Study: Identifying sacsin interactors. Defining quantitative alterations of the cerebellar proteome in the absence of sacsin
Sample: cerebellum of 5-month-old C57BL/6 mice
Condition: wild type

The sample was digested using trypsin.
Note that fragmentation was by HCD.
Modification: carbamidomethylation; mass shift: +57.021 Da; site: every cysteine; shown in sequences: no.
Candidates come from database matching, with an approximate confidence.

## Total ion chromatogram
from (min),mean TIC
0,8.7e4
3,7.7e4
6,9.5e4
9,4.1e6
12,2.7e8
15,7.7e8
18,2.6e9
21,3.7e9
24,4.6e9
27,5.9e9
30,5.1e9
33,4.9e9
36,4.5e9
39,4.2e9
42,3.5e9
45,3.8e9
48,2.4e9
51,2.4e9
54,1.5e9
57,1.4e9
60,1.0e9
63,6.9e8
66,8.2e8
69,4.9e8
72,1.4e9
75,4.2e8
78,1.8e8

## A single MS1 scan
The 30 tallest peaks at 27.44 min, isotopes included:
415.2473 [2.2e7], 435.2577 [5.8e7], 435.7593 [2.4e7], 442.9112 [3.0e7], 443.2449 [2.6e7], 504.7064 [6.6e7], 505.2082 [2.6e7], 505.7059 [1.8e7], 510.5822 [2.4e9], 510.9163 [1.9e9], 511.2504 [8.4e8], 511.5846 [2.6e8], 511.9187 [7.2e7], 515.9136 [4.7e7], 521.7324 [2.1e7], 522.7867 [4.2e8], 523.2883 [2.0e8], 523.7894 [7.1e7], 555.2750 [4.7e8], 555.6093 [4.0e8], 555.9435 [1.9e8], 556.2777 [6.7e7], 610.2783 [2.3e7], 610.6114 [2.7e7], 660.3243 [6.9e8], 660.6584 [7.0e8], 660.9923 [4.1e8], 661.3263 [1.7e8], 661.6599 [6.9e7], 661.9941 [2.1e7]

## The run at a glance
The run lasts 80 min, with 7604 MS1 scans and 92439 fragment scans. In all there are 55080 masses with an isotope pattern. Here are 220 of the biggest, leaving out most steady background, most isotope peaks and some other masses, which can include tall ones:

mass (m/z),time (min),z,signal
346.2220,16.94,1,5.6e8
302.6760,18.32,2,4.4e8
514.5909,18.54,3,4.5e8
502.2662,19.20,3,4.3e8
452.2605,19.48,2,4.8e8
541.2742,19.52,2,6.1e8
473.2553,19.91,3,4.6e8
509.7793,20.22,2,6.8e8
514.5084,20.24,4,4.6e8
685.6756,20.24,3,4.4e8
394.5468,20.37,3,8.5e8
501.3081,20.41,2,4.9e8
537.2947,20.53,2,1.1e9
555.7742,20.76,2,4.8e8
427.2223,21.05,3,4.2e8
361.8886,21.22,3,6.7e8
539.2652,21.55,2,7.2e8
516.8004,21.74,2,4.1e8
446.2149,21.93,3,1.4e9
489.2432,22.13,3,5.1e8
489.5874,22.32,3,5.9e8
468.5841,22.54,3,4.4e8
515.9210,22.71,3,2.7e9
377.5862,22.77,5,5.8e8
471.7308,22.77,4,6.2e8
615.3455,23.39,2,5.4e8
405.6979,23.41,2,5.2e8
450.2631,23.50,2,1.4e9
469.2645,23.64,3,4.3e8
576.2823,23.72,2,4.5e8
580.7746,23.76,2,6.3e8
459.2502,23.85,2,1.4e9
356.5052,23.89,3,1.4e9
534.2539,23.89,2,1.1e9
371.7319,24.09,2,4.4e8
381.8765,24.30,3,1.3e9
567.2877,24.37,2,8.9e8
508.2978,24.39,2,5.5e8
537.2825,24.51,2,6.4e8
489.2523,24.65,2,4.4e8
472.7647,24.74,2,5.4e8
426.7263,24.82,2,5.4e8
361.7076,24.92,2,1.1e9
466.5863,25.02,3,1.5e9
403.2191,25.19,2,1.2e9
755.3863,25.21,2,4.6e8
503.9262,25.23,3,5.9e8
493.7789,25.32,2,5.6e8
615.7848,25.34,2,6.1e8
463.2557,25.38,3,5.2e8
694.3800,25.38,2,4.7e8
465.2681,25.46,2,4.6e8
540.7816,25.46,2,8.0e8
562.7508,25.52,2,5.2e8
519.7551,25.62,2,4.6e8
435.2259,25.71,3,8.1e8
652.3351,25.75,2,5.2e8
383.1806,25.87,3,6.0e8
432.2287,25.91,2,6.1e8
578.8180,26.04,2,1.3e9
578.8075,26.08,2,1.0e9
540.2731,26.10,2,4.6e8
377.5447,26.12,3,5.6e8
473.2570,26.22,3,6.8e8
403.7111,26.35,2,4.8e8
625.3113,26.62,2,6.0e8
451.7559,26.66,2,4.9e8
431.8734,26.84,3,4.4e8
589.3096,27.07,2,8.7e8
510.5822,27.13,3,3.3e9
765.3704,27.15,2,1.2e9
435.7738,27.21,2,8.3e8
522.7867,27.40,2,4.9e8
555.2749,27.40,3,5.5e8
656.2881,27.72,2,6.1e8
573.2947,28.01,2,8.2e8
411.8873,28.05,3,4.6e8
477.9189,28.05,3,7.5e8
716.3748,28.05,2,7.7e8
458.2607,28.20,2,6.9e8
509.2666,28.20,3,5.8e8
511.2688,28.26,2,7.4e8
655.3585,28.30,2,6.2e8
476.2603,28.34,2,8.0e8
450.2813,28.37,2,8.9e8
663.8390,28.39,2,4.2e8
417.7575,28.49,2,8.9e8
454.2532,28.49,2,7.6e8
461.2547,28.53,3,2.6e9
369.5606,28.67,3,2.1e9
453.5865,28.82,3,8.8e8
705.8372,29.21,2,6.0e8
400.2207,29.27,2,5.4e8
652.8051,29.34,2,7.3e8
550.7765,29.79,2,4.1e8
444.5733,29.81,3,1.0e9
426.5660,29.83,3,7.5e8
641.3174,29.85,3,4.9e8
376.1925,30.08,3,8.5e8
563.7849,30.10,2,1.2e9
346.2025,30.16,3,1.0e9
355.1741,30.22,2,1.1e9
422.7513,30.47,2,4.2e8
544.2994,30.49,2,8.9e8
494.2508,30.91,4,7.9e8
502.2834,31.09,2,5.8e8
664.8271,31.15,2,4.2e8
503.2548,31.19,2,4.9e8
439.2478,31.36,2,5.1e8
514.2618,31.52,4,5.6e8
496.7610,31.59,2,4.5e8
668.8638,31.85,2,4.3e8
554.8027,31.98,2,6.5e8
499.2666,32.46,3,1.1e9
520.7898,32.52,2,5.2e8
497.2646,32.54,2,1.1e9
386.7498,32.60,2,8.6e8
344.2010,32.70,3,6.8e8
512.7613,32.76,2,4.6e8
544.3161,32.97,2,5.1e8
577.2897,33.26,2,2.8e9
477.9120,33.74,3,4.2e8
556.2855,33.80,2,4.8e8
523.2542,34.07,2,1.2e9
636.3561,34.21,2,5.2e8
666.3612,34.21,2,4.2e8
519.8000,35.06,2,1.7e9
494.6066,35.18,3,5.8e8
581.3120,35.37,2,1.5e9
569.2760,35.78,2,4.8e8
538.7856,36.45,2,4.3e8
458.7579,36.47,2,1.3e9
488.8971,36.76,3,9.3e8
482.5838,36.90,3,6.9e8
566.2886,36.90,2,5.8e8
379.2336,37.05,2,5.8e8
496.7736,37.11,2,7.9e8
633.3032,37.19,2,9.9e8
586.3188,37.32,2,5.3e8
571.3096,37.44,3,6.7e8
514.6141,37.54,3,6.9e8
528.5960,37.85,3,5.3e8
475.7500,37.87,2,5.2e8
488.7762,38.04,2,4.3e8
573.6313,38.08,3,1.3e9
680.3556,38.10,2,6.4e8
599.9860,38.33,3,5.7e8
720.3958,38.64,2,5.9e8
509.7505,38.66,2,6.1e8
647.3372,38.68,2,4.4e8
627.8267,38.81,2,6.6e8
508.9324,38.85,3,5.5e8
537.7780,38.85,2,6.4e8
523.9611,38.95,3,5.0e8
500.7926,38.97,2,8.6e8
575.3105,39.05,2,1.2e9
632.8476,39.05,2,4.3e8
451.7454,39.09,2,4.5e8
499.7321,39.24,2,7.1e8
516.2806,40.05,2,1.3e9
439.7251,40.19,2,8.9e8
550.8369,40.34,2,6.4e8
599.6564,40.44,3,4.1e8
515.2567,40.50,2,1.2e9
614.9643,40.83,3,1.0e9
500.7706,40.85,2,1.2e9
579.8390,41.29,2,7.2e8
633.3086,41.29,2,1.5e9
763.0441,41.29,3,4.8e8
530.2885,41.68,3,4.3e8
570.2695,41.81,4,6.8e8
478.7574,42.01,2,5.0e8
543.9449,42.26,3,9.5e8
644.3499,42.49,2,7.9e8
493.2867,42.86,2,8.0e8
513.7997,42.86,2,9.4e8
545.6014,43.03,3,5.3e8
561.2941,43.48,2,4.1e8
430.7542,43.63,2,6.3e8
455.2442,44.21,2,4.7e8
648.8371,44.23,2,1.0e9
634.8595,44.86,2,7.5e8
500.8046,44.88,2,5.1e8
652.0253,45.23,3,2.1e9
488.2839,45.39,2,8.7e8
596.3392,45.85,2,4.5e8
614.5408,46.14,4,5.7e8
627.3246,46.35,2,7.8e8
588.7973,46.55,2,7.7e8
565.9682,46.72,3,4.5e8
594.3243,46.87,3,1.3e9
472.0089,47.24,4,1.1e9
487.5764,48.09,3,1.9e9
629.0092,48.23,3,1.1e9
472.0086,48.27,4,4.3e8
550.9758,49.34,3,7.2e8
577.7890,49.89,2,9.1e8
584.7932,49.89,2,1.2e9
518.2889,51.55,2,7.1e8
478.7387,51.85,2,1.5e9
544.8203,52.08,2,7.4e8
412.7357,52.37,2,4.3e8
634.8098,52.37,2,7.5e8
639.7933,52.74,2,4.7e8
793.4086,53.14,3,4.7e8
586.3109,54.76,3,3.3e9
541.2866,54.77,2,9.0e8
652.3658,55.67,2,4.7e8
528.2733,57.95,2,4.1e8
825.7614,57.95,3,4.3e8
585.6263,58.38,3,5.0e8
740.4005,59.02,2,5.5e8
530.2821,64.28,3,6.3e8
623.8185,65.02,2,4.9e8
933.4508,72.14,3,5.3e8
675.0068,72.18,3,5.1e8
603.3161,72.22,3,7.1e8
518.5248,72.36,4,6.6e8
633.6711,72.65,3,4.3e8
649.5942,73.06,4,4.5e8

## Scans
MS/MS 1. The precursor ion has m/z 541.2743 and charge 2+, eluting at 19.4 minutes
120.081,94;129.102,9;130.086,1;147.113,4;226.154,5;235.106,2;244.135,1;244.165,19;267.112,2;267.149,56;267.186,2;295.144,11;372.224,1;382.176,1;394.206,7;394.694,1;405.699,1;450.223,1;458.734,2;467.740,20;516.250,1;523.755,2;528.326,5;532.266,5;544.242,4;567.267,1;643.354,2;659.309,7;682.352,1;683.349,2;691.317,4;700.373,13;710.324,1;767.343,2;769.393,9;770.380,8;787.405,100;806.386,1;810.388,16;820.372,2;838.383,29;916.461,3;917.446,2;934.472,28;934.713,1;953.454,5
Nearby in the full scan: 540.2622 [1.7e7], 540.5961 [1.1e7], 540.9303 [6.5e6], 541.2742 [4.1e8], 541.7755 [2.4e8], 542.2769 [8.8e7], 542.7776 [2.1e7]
Ion assignments:
- imm F, 120.081
- y1-H2O, 129.102
- y1-NH3, 130.086
- y1, 147.113
- y2-H2O, 226.154
- int. FS, 235.106
- y2, 244.165
- a2, 267.149
- b2, 295.144
- y4, 372.224
- b3, 382.176
- y8^2+, 394.206
- y9-H2O^2+, 458.734
- y9^2+, 467.740
- y5, 528.326
- p-H2O^2+, 532.266
- y6, 643.354
- y7-NH3, 683.349
- y7, 700.373
- b6, 710.324
- b7, 767.343
- y8-H2O, 769.393
- y8-NH3, 770.380
- y8, 787.405
- a8, 810.388
- b8-H2O, 820.372
- b8, 838.383
- y9-H2O, 916.461
- y9-NH3, 917.446
- y9, 934.472
First choice: FFSGDRGAPK
Confidence in the match: firm

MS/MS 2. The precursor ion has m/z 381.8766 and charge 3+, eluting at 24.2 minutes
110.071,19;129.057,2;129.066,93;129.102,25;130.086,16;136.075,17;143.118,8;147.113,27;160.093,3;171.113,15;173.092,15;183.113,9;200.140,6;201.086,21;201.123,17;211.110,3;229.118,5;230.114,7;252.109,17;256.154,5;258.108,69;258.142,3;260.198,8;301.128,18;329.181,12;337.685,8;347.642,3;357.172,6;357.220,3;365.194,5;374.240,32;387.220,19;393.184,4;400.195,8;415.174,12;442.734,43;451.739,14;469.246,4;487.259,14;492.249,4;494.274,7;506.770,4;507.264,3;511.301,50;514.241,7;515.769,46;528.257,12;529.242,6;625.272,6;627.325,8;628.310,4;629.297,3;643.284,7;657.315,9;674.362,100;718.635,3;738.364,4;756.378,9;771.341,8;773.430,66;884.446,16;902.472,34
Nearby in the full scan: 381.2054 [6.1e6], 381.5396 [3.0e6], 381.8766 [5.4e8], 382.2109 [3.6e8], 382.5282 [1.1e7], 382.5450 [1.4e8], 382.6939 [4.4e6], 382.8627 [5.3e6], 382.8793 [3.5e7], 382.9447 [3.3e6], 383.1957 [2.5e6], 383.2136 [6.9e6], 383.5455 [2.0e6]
Ion assignments:
- imm H, 110.071
- int. GA, 129.066
- y1-H2O, 129.102
- y1-NH3, 130.086
- imm Y, 136.075
- a2, 143.118
- y1, 147.113
- b2, 171.113
- int. AE-CO, 173.092
- int. AE, 201.086
- int. EV-CO, 201.123
- int. EV-H2O, 211.110
- int. EV, 229.118
- int. HN, 252.109
- y4^2+, 256.154
- int. GAE, 258.108
- y2, 260.198
- int. YH, 301.128
- y5^2+, 337.685
- int. HNL, 365.194
- y3, 374.240
- y6^2+, 387.220
- int. VYH, 400.195
- int. YHN, 415.174
- y7-H2O^2+, 442.734
- y7^2+, 451.739
- y8^2+, 487.259
- y4-NH3, 494.274
- y9-H2O^2+, 506.770
- y4, 511.301
- int. VYHN, 514.241
- y9^2+, 515.769
- int. YHNL, 528.257
- int. EVYH, 529.242
- y5, 674.362
- y6, 773.430
- y7, 902.472
First choice: IGAEVYHNLK
Confidence in the match: firm

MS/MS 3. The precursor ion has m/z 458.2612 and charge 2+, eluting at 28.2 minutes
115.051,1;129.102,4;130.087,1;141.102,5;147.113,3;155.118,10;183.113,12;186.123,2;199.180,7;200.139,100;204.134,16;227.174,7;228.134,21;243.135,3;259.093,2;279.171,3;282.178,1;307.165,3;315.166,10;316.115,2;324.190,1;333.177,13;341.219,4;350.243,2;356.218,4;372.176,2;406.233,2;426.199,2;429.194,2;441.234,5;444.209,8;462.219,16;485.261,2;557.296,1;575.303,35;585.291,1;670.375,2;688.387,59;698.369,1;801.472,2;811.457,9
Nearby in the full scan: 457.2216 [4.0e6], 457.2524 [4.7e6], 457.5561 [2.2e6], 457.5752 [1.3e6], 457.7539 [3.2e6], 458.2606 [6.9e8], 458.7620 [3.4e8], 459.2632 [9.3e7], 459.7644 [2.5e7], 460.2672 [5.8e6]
Ion assignments:
- y1-H2O, 129.102
- y1-NH3, 130.087
- y1, 147.113
- y2-H2O, 186.123
- int. II-CO, 199.180
- a2, 200.139
- y2, 204.134
- int. II, 227.174
- b2, 228.134
- int. LE, 243.135
- int. EE, 259.093
- y3-H2O, 315.166
- int. EEG, 316.115
- b3-NH3, 324.190
- y3, 333.177
- b3, 341.219
- int. ILE, 356.218
- int. LEE, 372.176
- int. LEEG, 429.194
- y4-H2O, 444.209
- y4, 462.219
- int. ILEE, 485.261
- y5-H2O, 557.296
- y5, 575.303
- y6-H2O, 670.375
- y6, 688.387
- y7, 801.472
First choice: NIILEEGK
Confidence in the match: firm

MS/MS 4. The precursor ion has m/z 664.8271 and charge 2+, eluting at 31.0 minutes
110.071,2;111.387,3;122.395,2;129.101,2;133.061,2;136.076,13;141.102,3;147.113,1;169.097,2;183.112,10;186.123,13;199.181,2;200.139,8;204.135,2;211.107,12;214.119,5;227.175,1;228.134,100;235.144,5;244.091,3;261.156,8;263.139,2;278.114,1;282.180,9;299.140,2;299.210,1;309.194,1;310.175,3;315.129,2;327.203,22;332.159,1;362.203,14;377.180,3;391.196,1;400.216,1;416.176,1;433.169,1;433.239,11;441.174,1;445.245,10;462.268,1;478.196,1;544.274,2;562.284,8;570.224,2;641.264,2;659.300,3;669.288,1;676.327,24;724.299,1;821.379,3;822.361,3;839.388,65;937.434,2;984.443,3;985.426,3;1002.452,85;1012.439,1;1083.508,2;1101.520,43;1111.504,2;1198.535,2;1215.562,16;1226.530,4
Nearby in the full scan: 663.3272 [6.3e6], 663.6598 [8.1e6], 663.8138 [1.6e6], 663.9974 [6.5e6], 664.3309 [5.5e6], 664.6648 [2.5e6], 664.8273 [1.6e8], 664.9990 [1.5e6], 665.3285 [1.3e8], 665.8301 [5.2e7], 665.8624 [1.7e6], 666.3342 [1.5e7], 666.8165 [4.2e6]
Ion assignments:
- y1-H2O, 129.101
- imm Y, 136.076
- y1, 147.113
- y2-H2O, 186.123
- a2, 200.139
- y2, 204.135
- b2-NH3, 211.107
- int. NV, 214.119
- b2, 228.134
- int. VY-CO, 235.144
- int. NE, 244.091
- y3, 261.156
- int. VY, 263.139
- int. YN, 278.114
- a3, 299.210
- b3-H2O, 309.194
- b3-NH3, 310.175
- int. NEA, 315.129
- b3, 327.203
- y4, 362.203
- int. NVY, 377.180
- int. NEAT, 416.176
- y5, 433.239
- int. YYN, 441.174
- int. YNEA, 478.196
- y6-H2O, 544.274
- y6, 562.284
- y7-NH3, 659.300
- y7, 676.327
- y8-H2O, 821.379
- y8-NH3, 822.361
- y8, 839.388
- y9-H2O, 984.443
- y9-NH3, 985.426
- y9, 1002.452
- y10-H2O, 1083.508
- y10, 1101.520
- y11-NH3, 1198.535
- y11, 1215.562
First choice: INVYYNEATGGK
Confidence in the match: firm

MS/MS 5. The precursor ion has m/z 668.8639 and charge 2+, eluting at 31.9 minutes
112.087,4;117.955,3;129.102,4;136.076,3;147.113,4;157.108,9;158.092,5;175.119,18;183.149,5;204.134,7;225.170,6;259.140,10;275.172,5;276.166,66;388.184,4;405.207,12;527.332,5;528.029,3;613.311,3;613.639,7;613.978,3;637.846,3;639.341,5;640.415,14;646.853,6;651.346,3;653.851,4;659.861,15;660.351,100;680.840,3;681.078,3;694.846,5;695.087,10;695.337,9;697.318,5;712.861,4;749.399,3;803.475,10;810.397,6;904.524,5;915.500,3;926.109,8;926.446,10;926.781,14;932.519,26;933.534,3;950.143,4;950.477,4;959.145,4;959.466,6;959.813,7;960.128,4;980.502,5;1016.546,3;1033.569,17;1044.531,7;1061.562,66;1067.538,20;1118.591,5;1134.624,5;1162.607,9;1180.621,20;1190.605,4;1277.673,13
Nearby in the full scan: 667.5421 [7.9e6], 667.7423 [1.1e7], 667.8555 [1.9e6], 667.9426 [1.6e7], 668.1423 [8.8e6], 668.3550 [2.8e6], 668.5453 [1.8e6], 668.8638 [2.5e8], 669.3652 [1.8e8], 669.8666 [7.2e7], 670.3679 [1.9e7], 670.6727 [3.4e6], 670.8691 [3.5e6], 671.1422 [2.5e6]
Ion assignments:
- imm R-NH3, 112.087
- imm Y, 136.076
- y1-H2O, 157.108
- y1-NH3, 158.092
- y1, 175.119
- y2-NH3, 259.140
- y2, 276.166
- y3-NH3, 388.184
- y3, 405.207
- b5, 527.332
- b6, 640.415
- p-H2O^2+, 659.861
- p-NH3^2+, 660.351
- y5, 697.318
- b7, 803.475
- y6, 810.397
- a8, 904.524
- b8-NH3, 915.500
- b8, 932.519
- y8, 980.502
- a9, 1033.569
- b9-NH3, 1044.531
- b9, 1061.562
- y9, 1067.538
- b10, 1162.607
- y10, 1180.621
First choice: RISGLIYEETR
Confidence in the match: firm

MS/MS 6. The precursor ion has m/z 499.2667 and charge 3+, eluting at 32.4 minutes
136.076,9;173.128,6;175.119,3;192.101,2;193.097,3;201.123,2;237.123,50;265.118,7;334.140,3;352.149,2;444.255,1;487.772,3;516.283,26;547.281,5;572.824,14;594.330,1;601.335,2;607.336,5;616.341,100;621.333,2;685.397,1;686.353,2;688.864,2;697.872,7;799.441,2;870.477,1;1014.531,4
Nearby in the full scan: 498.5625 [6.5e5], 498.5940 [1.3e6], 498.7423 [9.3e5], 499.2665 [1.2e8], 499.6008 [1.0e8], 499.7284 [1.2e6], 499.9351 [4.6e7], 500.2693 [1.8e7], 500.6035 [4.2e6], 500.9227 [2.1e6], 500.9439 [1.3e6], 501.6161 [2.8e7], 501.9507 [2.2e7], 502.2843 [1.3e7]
Ion assignments:
- imm Y, 136.076
- int. SL-CO, 173.128
- y1, 175.119
- int. SL, 201.123
- a2, 237.123
- b2, 265.118
- b3-H2O, 334.140
- b3, 352.149
- y8^2+, 444.255
- y9^2+, 487.772
- y10^2+, 516.283
- y5, 547.281
- y11^2+, 572.824
- y12-H2O^2+, 607.336
- y12^2+, 616.341
- y6-NH3, 686.353
- y13-H2O^2+, 688.864
- y13^2+, 697.872
- y7-NH3, 799.441
- y8-NH3, 870.477
- y10-NH3, 1014.531
First choice: TYSLGSALRPSTSR
Confidence in the match: firm

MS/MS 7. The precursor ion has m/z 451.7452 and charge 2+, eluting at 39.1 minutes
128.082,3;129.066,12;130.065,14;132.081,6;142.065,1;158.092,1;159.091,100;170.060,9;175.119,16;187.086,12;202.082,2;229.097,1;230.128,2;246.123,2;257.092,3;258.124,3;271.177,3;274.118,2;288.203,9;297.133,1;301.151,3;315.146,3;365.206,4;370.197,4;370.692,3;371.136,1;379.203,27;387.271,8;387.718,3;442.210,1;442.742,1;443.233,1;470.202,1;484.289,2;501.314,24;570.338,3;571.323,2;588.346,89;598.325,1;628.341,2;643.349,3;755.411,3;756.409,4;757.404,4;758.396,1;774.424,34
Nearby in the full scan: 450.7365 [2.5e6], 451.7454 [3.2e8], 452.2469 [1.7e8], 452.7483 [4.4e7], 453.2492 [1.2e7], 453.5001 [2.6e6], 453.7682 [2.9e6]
Ion assignments:
- b2, 129.066
- y1-NH3, 158.092
- imm W, 159.091
- y1, 175.119
- int. SN, 202.082
- int. AW-CO, 230.128
- int. WS-CO, 246.123
- int. AW, 258.124
- y2-NH3, 271.177
- int. WS, 274.118
- y2, 288.203
- b3-H2O, 297.133
- int. SNV, 301.151
- b3, 315.146
- y6-NH3^2+, 379.203
- y3, 387.271
- y6^2+, 387.718
- p-H2O^2+, 442.742
- p-NH3^2+, 443.233
- y4-NH3, 484.289
- y4, 501.314
- y5-H2O, 570.338
- y5-NH3, 571.323
- y5, 588.346
- y6-H2O, 756.409
- y6-NH3, 757.404
- y6, 774.424
First choice: GAWSNVLR
Confidence in the match: firm

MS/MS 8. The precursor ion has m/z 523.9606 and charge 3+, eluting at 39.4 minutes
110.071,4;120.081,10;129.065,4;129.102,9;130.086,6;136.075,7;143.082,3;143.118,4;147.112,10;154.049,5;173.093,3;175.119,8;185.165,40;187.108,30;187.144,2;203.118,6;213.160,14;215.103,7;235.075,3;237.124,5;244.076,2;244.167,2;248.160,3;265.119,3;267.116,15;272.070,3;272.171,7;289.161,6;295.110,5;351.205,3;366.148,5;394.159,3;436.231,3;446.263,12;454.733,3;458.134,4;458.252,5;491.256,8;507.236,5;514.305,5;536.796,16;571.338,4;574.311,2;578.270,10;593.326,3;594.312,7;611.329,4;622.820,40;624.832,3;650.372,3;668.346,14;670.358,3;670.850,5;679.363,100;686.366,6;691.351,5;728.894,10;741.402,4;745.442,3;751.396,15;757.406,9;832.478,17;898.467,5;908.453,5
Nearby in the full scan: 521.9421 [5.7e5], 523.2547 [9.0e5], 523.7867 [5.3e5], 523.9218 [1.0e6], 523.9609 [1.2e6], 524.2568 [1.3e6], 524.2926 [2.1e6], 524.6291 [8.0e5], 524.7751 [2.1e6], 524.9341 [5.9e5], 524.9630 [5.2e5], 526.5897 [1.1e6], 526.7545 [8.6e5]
Ion assignments:
- y1, 175.119
- a2, 185.165
- b2, 213.160
- y2, 289.161
- y9^2+, 536.796
- y4, 574.311
- y10^2+, 594.312
- y11^2+, 622.820
- y5-NH3, 670.358
- y12-NH3^2+, 670.850
- y12^2+, 679.363
- y13^2+, 728.894
- y6-NH3, 741.402
First choice: LVLGDNSLAIRENR
Confidence in the match: firm
Probably mixed in: M[+15.9949]FASFPTTK [z=2] - y1 147.112, y2 248.160, b2 295.110, b3 366.148, y4 446.263, y5 593.326, y7 751.396, y8 898.467

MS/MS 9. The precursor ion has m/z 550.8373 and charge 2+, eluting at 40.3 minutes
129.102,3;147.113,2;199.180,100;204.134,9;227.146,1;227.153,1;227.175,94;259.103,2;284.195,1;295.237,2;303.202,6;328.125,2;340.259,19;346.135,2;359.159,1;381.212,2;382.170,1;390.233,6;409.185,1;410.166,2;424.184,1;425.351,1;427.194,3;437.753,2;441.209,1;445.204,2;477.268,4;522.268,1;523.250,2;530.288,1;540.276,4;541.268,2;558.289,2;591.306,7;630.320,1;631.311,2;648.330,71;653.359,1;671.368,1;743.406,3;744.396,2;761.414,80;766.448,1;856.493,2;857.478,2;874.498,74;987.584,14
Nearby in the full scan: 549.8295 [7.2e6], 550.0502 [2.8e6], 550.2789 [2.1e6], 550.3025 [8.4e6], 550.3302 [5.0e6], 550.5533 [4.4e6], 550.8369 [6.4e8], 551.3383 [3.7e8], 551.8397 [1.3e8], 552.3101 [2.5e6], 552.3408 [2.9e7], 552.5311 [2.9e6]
Ion assignments:
- y1-H2O, 129.102
- y1, 147.113
- a2, 199.180
- y2, 204.134
- b2, 227.175
- int. GNS, 259.103
- int. IIG, 284.195
- y3, 303.202
- b3, 340.259
- int. GNSS, 346.135
- y8^2+, 381.212
- y4, 390.233
- y9^2+, 437.753
- y5, 477.268
- y6, 591.306
- y7-H2O, 630.320
- y7-NH3, 631.311
- y7, 648.330
- y8-H2O, 743.406
- y8-NH3, 744.396
- y8, 761.414
- y9-H2O, 856.493
- y9-NH3, 857.478
- y9, 874.498
- y10, 987.584
First choice: LLIIGNSSVGK
Confidence in the match: tentative
Next best: ILIIGNSSVGK (tentative); LLLIGNSSVGK (speculative)

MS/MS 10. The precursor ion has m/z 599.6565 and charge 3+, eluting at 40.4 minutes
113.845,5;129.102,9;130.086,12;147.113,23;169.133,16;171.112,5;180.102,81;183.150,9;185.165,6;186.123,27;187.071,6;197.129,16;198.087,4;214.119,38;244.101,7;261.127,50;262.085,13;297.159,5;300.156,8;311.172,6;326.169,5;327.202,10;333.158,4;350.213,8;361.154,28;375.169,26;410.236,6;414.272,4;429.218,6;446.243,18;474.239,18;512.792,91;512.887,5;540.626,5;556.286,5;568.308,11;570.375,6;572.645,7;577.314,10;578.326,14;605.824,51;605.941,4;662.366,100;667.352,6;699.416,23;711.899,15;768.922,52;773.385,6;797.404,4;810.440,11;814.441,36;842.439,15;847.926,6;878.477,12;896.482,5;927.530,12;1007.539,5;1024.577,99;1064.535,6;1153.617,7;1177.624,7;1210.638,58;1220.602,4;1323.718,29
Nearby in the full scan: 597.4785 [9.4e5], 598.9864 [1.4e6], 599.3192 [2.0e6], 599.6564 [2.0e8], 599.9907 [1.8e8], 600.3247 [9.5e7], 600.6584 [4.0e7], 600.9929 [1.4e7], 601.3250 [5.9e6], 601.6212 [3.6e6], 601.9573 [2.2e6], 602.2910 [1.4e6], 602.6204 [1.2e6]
Ion assignments:
- y1-H2O, 129.102
- y1-NH3, 130.086
- y1, 147.113
- int. IG, 171.112
- int. NV-CO, 186.123
- int. GE, 187.071
- b2-CH4SO, 197.129
- int. NV, 214.119
- b2, 261.127
- int. M[+15.9949]N, 262.085
- int. IGE, 300.156
- b3-CH4SO, 311.172
- int. PID, 326.169
- int. NVI, 327.202
- y6^2+, 350.213
- int. M[+15.9949]NV, 361.154
- b3, 375.169
- y4, 414.272
- a4, 446.243
- b4, 474.239
- y9^2+, 512.792
- y10-H2O^2+, 568.308
- y5, 570.375
- y10^2+, 577.314
- p-CH4SO^3+, 578.326
- y11^2+, 605.824
- y12^2+, 662.366
- y6, 699.416
- y13^2+, 711.899
- y14^2+, 768.922
- b7, 773.385
- y15-CH4SO^2+, 810.440
- y7, 814.441
- y15^2+, 842.439
- y8, 927.530
- y9-NH3, 1007.539
- y9, 1024.577
- y10, 1153.617
- y11, 1210.638
- y12, 1323.718
First choice: IM[+15.9949]NVIGEPIDERGPIK
Confidence in the match: firm

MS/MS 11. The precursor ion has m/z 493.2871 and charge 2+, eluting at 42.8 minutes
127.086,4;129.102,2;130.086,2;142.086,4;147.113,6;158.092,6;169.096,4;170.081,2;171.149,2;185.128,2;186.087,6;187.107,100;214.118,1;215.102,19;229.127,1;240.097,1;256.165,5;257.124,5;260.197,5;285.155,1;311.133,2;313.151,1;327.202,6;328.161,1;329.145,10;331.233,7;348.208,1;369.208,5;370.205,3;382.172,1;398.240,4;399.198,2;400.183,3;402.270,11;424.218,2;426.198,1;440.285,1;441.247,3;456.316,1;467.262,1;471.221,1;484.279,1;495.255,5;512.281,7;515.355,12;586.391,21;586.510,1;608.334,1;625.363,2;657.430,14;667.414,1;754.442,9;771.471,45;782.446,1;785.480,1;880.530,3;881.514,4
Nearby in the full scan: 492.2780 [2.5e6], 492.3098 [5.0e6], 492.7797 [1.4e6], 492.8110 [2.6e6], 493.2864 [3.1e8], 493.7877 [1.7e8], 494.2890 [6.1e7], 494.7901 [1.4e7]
Ion assignments:
- y1-H2O, 129.102
- y1-NH3, 130.086
- y1, 147.113
- int. NA-CO, 158.092
- int. AI, 185.128
- int. NA, 186.087
- a2, 187.107
- int. VN, 214.118
- b2, 215.102
- int. AAI, 256.165
- int. NAA, 257.124
- y2, 260.197
- int. VNA, 285.155
- b3-H2O, 311.133
- int. AAIA, 327.202
- b3, 329.145
- y3, 331.233
- b4-H2O, 382.172
- b4, 400.183
- y4, 402.270
- b5, 471.221
- p-H2O^2+, 484.279
- y5, 515.355
- y6, 586.391
- y7, 657.430
- y8-NH3, 754.442
- y8, 771.471
First choice: DVNAAIAAIK
Confidence in the match: firm

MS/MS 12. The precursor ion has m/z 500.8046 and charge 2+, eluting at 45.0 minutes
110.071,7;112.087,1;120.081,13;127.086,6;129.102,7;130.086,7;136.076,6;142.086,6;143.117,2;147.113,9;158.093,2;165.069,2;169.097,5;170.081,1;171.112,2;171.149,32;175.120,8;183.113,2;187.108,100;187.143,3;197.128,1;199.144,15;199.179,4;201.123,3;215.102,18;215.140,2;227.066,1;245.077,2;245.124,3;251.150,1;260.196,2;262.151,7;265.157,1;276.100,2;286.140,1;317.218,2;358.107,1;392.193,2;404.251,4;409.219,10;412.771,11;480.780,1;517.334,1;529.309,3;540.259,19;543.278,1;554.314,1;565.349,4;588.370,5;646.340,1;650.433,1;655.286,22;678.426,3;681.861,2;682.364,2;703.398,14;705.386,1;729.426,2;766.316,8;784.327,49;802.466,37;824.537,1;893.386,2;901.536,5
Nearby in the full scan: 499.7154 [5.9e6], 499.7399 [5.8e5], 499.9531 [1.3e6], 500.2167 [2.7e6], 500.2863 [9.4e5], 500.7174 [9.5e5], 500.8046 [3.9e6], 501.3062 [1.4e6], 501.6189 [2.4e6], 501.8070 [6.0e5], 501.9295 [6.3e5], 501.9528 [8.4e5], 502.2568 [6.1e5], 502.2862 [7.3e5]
Ion assignments:
- y1-H2O, 129.102
- y1-NH3, 130.086
- y1, 147.113
- a2, 171.149
- b2, 199.144
- y2, 260.196
- int. VDA, 286.140
- y3, 317.218
- y4, 404.251
- y5, 517.334
- y6, 588.370
- y7, 703.398
- y8, 802.466
- y9, 901.536
First choice: VVVDALSGLK
Confidence in the match: firm

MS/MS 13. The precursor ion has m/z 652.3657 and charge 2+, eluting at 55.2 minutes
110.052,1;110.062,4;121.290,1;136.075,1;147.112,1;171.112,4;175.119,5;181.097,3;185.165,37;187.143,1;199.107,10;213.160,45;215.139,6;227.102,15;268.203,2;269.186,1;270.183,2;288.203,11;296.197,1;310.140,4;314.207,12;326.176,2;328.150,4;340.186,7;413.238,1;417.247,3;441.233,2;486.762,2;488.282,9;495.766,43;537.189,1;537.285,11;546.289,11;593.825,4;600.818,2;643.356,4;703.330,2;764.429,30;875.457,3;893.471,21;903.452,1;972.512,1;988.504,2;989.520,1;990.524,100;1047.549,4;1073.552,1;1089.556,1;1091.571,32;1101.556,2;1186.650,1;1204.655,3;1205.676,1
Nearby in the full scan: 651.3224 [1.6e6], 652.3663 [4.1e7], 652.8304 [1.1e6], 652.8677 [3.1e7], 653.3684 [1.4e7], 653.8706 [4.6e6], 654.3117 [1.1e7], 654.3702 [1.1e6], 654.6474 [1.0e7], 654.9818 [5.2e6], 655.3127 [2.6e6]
Ion assignments:
- imm Y, 136.075
- int. TP-CO, 171.112
- y1, 175.119
- int. TP-H2O, 181.097
- a2, 185.165
- int. LT-CO, 187.143
- int. TP, 199.107
- b2, 213.160
- int. LT, 215.139
- int. PE, 227.102
- y2, 288.203
- b3-H2O, 296.197
- int. TPE-H2O, 310.140
- b3, 314.207
- y5^2+, 326.176
- int. TPE, 328.150
- int. PEL, 340.186
- y3, 417.247
- int. LTPE, 441.233
- y8-H2O^2+, 486.762
- y4, 488.282
- y8^2+, 495.766
- y9-H2O^2+, 537.285
- y9^2+, 546.289
- y10-H2O^2+, 593.825
- p-H2O^2+, 643.356
- int. PELYAE, 703.330
- y6, 764.429
- y7-H2O, 875.457
- y7, 893.471
- y8-H2O, 972.512
- y8, 990.524
- y9-H2O, 1073.552
- y9, 1091.571
- y10-H2O, 1186.650
- y10, 1204.655
First choice: VLTPELYAELR
Confidence in the match: firm

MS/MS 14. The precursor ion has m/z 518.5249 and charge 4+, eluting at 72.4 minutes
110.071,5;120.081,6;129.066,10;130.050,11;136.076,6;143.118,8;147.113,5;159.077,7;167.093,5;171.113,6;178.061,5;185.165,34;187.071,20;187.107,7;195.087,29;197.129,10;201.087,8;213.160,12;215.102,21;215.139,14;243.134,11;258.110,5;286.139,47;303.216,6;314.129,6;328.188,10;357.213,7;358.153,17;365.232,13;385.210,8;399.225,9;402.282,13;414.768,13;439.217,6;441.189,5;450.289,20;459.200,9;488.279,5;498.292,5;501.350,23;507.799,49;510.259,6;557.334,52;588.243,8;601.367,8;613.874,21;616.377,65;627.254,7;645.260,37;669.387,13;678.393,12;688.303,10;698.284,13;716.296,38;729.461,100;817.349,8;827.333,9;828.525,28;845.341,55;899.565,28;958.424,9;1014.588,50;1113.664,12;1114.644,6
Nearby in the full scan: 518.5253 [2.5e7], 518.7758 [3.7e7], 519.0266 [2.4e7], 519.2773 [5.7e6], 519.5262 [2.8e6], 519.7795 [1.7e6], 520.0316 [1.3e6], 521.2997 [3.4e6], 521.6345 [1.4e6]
Ion assignments:
- imm H, 110.071
- int. GA, 129.066
- imm Y, 136.076
- int. AV-CO, 143.118
- y1, 147.113
- int. EG-CO, 159.077
- a2, 167.093
- int. AV, 171.113
- int. LV-CO, 185.165
- int. EG, 187.071
- int. VD-CO, 187.107
- b2, 195.087
- int. AE, 201.087
- int. LV, 213.160
- int. VD, 215.102
- int. EL-CO, 215.139
- int. EL, 243.134
- int. EGA, 258.110
- int. VDA, 286.139
- y2, 303.216
- b6-H2O^2+, 314.129
- int. LVD, 328.188
- b3, 358.153
- y6^2+, 365.232
- int. VDAV, 385.210
- int. LVDA, 399.225
- y3, 402.282
- y7^2+, 414.768
- b4-H2O, 441.189
- y8^2+, 450.289
- b4, 459.200
- y4, 501.350
- y9^2+, 507.799
- y10^2+, 557.334
- b5, 588.243
- y11^2+, 613.874
- y5, 616.377
- b6-H2O, 627.254
- b6, 645.260
- y12-H2O^2+, 669.387
- y12^2+, 678.393
- a7, 688.303
- b7-H2O, 698.284
- b7, 716.296
- y6, 729.461
- a8, 817.349
- b8-H2O, 827.333
- y7, 828.525
- b8, 845.341
- y8, 899.565
- b9, 958.424
- y9, 1014.588
- y10, 1113.664
First choice: GHYTEGAELVDAVLDVVRK
Confidence in the match: firm

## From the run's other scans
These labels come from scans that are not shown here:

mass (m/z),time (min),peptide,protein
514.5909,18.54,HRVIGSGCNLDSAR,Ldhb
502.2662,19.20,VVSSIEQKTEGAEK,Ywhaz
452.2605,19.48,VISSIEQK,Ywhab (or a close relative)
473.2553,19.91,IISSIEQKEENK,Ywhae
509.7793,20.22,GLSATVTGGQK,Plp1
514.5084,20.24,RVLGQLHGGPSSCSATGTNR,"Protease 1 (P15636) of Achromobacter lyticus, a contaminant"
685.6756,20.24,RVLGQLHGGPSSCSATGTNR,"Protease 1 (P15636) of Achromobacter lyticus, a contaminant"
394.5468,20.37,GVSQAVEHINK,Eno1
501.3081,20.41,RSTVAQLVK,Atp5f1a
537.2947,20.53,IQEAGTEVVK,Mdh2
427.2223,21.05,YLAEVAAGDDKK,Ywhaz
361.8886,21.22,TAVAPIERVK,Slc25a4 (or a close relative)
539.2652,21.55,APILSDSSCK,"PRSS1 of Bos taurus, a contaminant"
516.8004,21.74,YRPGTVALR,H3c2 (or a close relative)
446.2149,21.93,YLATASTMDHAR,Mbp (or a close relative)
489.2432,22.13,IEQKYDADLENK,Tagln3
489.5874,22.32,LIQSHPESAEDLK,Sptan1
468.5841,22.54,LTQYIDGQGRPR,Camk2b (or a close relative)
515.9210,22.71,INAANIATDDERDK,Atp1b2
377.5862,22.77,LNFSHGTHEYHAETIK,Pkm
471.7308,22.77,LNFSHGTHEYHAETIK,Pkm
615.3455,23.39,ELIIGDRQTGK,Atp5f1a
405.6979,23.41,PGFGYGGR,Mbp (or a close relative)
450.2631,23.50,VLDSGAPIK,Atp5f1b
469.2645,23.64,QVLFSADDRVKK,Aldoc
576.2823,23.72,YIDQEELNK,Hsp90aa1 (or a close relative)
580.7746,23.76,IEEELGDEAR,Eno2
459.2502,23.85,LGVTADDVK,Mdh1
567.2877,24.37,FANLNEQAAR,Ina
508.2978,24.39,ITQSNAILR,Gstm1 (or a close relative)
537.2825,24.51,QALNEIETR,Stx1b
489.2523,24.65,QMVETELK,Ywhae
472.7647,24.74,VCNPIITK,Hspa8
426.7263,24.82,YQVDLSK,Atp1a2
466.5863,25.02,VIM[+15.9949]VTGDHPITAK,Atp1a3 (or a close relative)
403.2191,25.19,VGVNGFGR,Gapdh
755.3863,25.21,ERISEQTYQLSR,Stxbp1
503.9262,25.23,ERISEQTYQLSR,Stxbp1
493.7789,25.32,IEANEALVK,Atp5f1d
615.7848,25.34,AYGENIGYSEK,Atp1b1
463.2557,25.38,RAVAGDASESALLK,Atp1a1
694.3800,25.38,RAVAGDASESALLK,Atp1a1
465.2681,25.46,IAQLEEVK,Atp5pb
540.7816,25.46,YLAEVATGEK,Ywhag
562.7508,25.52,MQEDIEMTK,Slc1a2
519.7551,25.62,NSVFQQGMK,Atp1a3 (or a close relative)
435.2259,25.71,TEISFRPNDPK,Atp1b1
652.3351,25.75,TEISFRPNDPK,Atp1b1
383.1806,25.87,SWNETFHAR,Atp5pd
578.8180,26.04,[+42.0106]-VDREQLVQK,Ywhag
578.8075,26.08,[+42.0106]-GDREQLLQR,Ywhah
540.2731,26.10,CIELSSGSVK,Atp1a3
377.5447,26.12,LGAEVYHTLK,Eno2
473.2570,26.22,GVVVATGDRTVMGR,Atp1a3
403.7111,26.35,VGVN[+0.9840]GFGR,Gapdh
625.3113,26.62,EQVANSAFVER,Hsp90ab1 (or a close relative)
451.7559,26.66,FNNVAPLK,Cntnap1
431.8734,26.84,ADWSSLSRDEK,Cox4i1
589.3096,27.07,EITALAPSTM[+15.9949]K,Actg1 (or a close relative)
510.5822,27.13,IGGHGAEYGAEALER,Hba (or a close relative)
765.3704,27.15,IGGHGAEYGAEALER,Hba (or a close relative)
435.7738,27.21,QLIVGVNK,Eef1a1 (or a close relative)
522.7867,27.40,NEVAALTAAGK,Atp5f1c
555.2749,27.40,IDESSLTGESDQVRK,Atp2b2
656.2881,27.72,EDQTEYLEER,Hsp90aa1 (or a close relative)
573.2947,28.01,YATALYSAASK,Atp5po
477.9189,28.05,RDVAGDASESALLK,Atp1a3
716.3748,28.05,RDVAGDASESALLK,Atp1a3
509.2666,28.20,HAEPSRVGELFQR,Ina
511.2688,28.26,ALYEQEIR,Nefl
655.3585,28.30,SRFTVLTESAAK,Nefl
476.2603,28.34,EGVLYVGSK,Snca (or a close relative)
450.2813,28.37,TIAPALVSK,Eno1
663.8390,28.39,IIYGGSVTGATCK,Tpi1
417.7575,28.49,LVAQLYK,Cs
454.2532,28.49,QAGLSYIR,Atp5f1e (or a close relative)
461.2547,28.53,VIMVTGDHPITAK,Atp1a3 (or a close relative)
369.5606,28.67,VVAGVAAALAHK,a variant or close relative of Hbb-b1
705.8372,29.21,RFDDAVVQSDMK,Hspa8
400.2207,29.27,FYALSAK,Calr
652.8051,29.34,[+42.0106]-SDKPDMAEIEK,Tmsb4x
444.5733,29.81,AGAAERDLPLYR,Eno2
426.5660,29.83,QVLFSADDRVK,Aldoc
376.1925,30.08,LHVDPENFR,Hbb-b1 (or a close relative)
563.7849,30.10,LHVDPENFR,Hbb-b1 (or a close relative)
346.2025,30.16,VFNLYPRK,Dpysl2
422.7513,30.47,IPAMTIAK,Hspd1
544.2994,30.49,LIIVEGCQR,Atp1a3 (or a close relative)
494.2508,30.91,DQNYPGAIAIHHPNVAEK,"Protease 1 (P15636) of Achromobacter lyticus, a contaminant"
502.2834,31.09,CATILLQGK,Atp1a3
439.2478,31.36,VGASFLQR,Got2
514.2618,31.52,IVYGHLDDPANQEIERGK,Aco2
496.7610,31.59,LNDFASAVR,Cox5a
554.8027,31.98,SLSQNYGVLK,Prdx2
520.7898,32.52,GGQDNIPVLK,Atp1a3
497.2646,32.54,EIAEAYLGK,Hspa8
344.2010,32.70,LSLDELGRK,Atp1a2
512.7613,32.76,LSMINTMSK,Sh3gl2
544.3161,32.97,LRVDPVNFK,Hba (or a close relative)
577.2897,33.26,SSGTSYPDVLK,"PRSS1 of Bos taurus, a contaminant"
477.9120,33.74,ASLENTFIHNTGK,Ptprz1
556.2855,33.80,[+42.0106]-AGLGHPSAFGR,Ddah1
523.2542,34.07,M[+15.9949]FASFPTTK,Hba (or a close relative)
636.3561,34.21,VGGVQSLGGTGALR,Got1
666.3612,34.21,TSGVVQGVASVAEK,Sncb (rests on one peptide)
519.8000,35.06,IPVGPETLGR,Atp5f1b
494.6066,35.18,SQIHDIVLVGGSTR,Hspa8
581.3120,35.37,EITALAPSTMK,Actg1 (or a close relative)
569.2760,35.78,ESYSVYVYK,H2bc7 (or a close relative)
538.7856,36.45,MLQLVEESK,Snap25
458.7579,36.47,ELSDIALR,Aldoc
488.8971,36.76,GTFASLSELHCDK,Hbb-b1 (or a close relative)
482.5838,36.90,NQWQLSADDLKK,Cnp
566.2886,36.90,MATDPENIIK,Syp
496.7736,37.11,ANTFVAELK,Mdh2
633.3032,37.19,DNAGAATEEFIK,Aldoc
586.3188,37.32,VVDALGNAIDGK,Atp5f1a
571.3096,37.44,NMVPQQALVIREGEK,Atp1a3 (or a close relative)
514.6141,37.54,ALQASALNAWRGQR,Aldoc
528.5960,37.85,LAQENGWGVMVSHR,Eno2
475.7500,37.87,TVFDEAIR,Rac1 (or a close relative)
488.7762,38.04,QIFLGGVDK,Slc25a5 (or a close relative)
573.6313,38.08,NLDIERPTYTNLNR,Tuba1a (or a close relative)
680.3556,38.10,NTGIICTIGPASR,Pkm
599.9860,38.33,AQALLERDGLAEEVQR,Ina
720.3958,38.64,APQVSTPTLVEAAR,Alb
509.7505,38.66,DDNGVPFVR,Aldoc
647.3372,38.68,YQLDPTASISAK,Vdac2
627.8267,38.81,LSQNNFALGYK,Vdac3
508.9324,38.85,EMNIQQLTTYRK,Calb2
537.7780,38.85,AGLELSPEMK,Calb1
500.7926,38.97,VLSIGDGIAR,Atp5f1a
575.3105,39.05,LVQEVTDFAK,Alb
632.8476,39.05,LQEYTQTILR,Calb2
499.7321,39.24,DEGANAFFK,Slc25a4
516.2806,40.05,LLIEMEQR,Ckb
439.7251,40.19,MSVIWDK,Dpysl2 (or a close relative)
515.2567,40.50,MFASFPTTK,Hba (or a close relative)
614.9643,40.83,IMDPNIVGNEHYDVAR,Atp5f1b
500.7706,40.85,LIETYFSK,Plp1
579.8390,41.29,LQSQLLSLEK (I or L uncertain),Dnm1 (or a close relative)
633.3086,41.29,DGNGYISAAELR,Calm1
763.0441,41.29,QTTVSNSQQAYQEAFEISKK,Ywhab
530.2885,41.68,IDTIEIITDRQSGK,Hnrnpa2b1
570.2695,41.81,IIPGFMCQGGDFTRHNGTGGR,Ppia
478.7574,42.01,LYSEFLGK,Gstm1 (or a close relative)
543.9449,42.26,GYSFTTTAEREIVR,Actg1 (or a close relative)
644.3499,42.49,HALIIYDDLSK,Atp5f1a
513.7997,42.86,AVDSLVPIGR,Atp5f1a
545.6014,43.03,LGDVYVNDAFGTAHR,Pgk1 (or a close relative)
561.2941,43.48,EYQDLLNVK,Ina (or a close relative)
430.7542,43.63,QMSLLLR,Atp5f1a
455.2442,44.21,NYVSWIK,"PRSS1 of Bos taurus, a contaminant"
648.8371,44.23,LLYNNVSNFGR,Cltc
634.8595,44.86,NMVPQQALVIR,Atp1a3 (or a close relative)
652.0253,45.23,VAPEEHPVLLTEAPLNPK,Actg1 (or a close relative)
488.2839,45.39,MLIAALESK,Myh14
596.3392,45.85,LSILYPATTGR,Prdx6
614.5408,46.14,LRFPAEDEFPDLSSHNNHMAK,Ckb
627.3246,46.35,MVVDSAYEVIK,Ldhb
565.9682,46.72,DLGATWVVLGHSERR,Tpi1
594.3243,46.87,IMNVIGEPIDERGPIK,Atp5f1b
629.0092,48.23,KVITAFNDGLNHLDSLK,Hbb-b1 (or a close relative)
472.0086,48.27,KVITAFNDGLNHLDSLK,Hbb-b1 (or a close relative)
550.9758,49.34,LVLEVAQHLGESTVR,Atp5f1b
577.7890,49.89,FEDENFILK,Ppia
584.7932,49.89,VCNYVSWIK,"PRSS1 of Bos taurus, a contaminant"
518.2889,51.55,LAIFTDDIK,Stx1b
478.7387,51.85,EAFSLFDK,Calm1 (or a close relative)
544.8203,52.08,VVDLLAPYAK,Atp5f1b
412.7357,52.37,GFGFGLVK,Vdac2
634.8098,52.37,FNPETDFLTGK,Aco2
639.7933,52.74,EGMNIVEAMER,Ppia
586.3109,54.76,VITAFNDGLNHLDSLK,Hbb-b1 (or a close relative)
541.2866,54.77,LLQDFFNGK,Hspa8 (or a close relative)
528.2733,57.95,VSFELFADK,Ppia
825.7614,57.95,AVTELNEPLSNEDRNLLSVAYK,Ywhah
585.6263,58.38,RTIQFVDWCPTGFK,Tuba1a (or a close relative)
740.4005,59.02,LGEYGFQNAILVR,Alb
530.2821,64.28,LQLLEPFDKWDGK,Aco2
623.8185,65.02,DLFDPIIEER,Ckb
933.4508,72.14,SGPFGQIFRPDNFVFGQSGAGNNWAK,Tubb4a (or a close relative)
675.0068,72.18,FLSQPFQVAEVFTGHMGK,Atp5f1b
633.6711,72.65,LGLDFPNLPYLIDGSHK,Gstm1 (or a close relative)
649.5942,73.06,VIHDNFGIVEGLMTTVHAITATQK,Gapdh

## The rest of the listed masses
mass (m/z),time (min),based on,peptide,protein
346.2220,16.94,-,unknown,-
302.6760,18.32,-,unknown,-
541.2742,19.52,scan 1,FFSGDRGAPK,Mbp (or a close relative)
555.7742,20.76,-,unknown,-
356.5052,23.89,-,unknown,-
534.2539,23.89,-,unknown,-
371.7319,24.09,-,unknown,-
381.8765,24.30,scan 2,IGAEVYHNLK,Eno1
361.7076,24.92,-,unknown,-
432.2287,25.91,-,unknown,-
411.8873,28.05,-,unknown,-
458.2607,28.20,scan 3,NIILEEGK,Cfl1
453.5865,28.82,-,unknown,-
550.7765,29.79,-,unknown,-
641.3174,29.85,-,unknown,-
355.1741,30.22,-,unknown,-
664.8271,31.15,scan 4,INVYYNEATGGK,Tubb4b
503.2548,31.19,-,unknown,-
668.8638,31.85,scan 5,RISGLIYEETR,H4c1
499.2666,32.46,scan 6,TYSLGSALRPSTSR,Vim
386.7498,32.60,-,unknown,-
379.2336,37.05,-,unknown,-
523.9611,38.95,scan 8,LVLGDNSLAIRENR,Got1
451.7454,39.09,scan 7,GAWSNVLR,Slc25a4 (or a close relative)
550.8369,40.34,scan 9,LLIIGNSSVGK (I or L uncertain),Rab3c (or a close relative)
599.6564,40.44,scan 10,IM[+15.9949]NVIGEPIDERGPIK,Atp5f1b
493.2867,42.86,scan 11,DVNAAIAAIK,Tuba4a
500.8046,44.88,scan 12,VVVDALSGLK,Ckmt1 (or a close relative)
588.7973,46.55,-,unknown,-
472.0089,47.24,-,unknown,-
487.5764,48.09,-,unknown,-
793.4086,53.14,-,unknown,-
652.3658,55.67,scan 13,VLTPELYAELR,Ckb
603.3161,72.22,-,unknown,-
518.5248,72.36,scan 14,GHYTEGAELVDAVLDVVRK,Tubb4a (or a close relative)

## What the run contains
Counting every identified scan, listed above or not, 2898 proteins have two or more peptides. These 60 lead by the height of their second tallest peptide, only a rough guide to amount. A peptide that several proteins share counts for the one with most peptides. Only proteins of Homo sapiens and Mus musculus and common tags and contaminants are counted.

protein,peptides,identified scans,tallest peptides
"Hemoglobin subunit beta-1 (Hbb-b1, P02088)",45,349,3.3e9 2.3e9 2.1e9
"Serine protease 1 (PRSS1, P00760, Bos taurus), a common contaminant",18,183,2.8e9 1.5e9 1.2e9
"Actin, cytoplasmic 2 (Actg1, P63260) (or a close relative)",49,162,2.1e9 1.5e9 1.5e9
"Calmodulin-1 (Calm1, P0DP26)",10,30,1.5e9 1.5e9 1.7e8
"ATP synthase F(1) complex catalytic subunit beta, mitochondrial (Atp5f1b, P56480)",43,262,1.7e9 1.4e9 1.3e9
"Isoform 4 of Myelin basic protein (Mbp, P04370-4)",41,152,1.8e9 1.4e9 8.1e8
"Tubulin alpha-1A chain (Tuba1a, P68369) (or a close relative)",46,229,2.0e9 1.3e9 5.2e8
"Hemoglobin subunit alpha (Hba, P01942)",36,243,3.3e9 1.2e9 5.1e8
"Fructose-bisphosphate aldolase C (Aldoc, P05063)",40,95,1.3e9 9.9e8 7.5e8
"Dihydropyrimidinase-related protein 2 (Dpysl2, O08553)",45,215,1.0e9 9.4e8 8.9e8
"Heat shock cognate 71 kDa protein (Hspa8, P63017)",45,111,1.1e9 9.0e8 6.0e8
"Sodium/potassium-transporting ATPase subunit alpha-3 (Atp1a3, Q6PIC6)",67,221,2.6e9 8.9e8 7.7e8
"Alpha-enolase (Eno1, P17182)",43,142,1.3e9 8.9e8 8.5e8
"ATP synthase F(1) complex subunit alpha, mitochondrial (Atp5f1a, Q03265)",53,169,9.4e8 8.6e8 7.9e8
"14-3-3 protein gamma (Ywhag, P61982)",10,23,1.3e9 8.0e8 1.1e8
"Protease 1 (P15636, Achromobacter lyticus), a common contaminant",20,104,2.1e9 7.9e8 4.4e8
"Malate dehydrogenase, mitochondrial (Mdh2, P08249)",29,84,1.1e9 7.9e8 3.2e8
"ADP/ATP translocase 1 (Slc25a4, P48962)",26,61,2.2e9 7.1e8 6.7e8
"Histone H2A type 1-B (H2ac4, C0HKE1) (or a close relative)",11,137,1.6e9 6.8e8 2.4e8
"Peptidyl-prolyl cis-trans isomerase A (Ppia, P17742)",20,125,9.1e8 6.8e8 4.7e8
"Myelin proteolipid protein (Plp1, P60202)",7,34,1.2e9 6.8e8 2.6e8
"Syntaxin-1B (Stx1b, P61264)",18,35,7.1e8 6.5e8 6.4e8
"Aconitate hydratase, mitochondrial (Aco2, Q99KI0)",50,121,7.5e8 6.3e8 5.6e8
"Gamma-enolase (Eno2, P17183)",24,77,1.0e9 6.3e8 5.6e8
"Pyruvate kinase PKM (Pkm, P52480)",55,180,6.4e8 6.2e8 3.5e8
"Neurofilament light polypeptide (Nefl, P08551)",43,72,7.4e8 6.2e8 3.3e8
"Tubulin beta-4A chain (Tubb4a, Q9D6F9)",42,338,6.6e8 6.0e8 5.3e8
"Albumin (Alb, P07724)",39,113,1.2e9 5.9e8 5.5e8
"Heat shock protein HSP 90-beta (Hsp90ab1, P11499)",30,63,6.0e8 5.9e8 4.0e8
"Alpha-internexin (Ina, P46660)",50,75,8.9e8 5.8e8 5.7e8
"Creatine kinase B-type (Ckb, Q04447)",42,286,1.3e9 5.7e8 4.9e8
"Dynamin-1 (Dnm1, P39053)",54,154,7.2e8 5.5e8 2.3e8
"Triosephosphate isomerase (Tpi1, P17751)",22,53,6.2e8 5.5e8 4.5e8
"Glutathione S-transferase Mu 1 (Gstm1, P10649)",18,49,9.4e8 5.5e8 5.0e8
"Calretinin (Calb2, Q08331)",14,45,6.8e8 5.5e8 4.3e8
"Sodium/potassium-transporting ATPase subunit alpha-2 (Atp1a2, Q6PIE5)",33,122,6.8e8 5.4e8 3.4e8
"Sodium/potassium-transporting ATPase subunit beta-1 (Atp1b1, P14094)",18,30,6.1e8 5.2e8 3.0e8
"Aspartate aminotransferase, cytoplasmic (Got1, P05201)",36,66,5.2e8 5.0e8 3.8e8
"14-3-3 protein beta/alpha (Ywhab, Q9CQV8)",14,25,4.8e8 4.8e8 4.1e8
"14-3-3 protein epsilon (Ywhae, P62259)",24,61,1.8e9 4.6e8 4.4e8
"Glyceraldehyde-3-phosphate dehydrogenase (Gapdh, P16858)",27,157,1.2e9 4.5e8 3.9e8
"Heat shock protein HSP 90-alpha (Hsp90aa1, P07901)",43,103,6.1e8 4.5e8 3.6e8
"L-lactate dehydrogenase B chain (Ldhb, P16125)",21,79,7.8e8 4.5e8 4.1e8
"14-3-3 protein eta (Ywhah, P68510)",9,26,1.0e9 4.3e8 3.2e8
"Non-selective voltage-gated ion channel VDAC2 (Vdac2, Q60930)",10,16,4.4e8 4.3e8 2.2e8
"Peroxiredoxin-2 (Prdx2, Q61171)",7,9,6.5e8 4.3e8 3.9e7
"14-3-3 protein zeta/delta (Ywhaz, P63101)",20,56,4.3e8 4.2e8 3.7e8
"Histone H3.2 (H3c2, P84228) (or a close relative)",9,14,6.5e8 4.1e8 2.4e8
"Rab GDP dissociation inhibitor alpha (Gdi1, P50396)",29,74,4.1e8 4.0e8 2.8e8
"Aspartate aminotransferase, mitochondrial (Got2, P05202)",26,60,5.1e8 4.0e8 3.7e8
"GTP-binding nuclear protein Ran (Ran, P62827)",8,9,4.0e8 4.0e8 1.1e8
"Syntaxin-binding protein 1 (Stxbp1, O08599)",52,142,4.6e8 3.9e8 3.4e8
"ATP synthase F(1) complex subunit gamma, mitochondrial (Atp5f1c, Q91VR2)",16,42,4.9e8 3.9e8 2.2e8
"Citrate synthase, mitochondrial (Cs, Q9CZU6)",17,33,8.9e8 3.8e8 2.2e8
"Histone H4 (H4c1, P62806)",16,28,4.3e8 3.8e8 2.7e8
"Excitatory amino acid transporter 2 (Slc1a2, P43006)",11,25,5.2e8 3.8e8 7.9e7
"Spectrin alpha chain, non-erythrocytic 1 (Sptan1, P16546)",182,322,5.9e8 3.6e8 3.6e8
"Synapsin-1 (Syn1, O88935)",28,99,5.2e8 3.6e8 1.2e8
"60 kDa heat shock protein, mitochondrial (Hspd1, P63038)",38,76,4.2e8 3.6e8 2.6e8
"Non-selective voltage-gated ion channel VDAC1 (Vdac1, Q60932)",23,57,4.0e8 3.5e8 3.0e8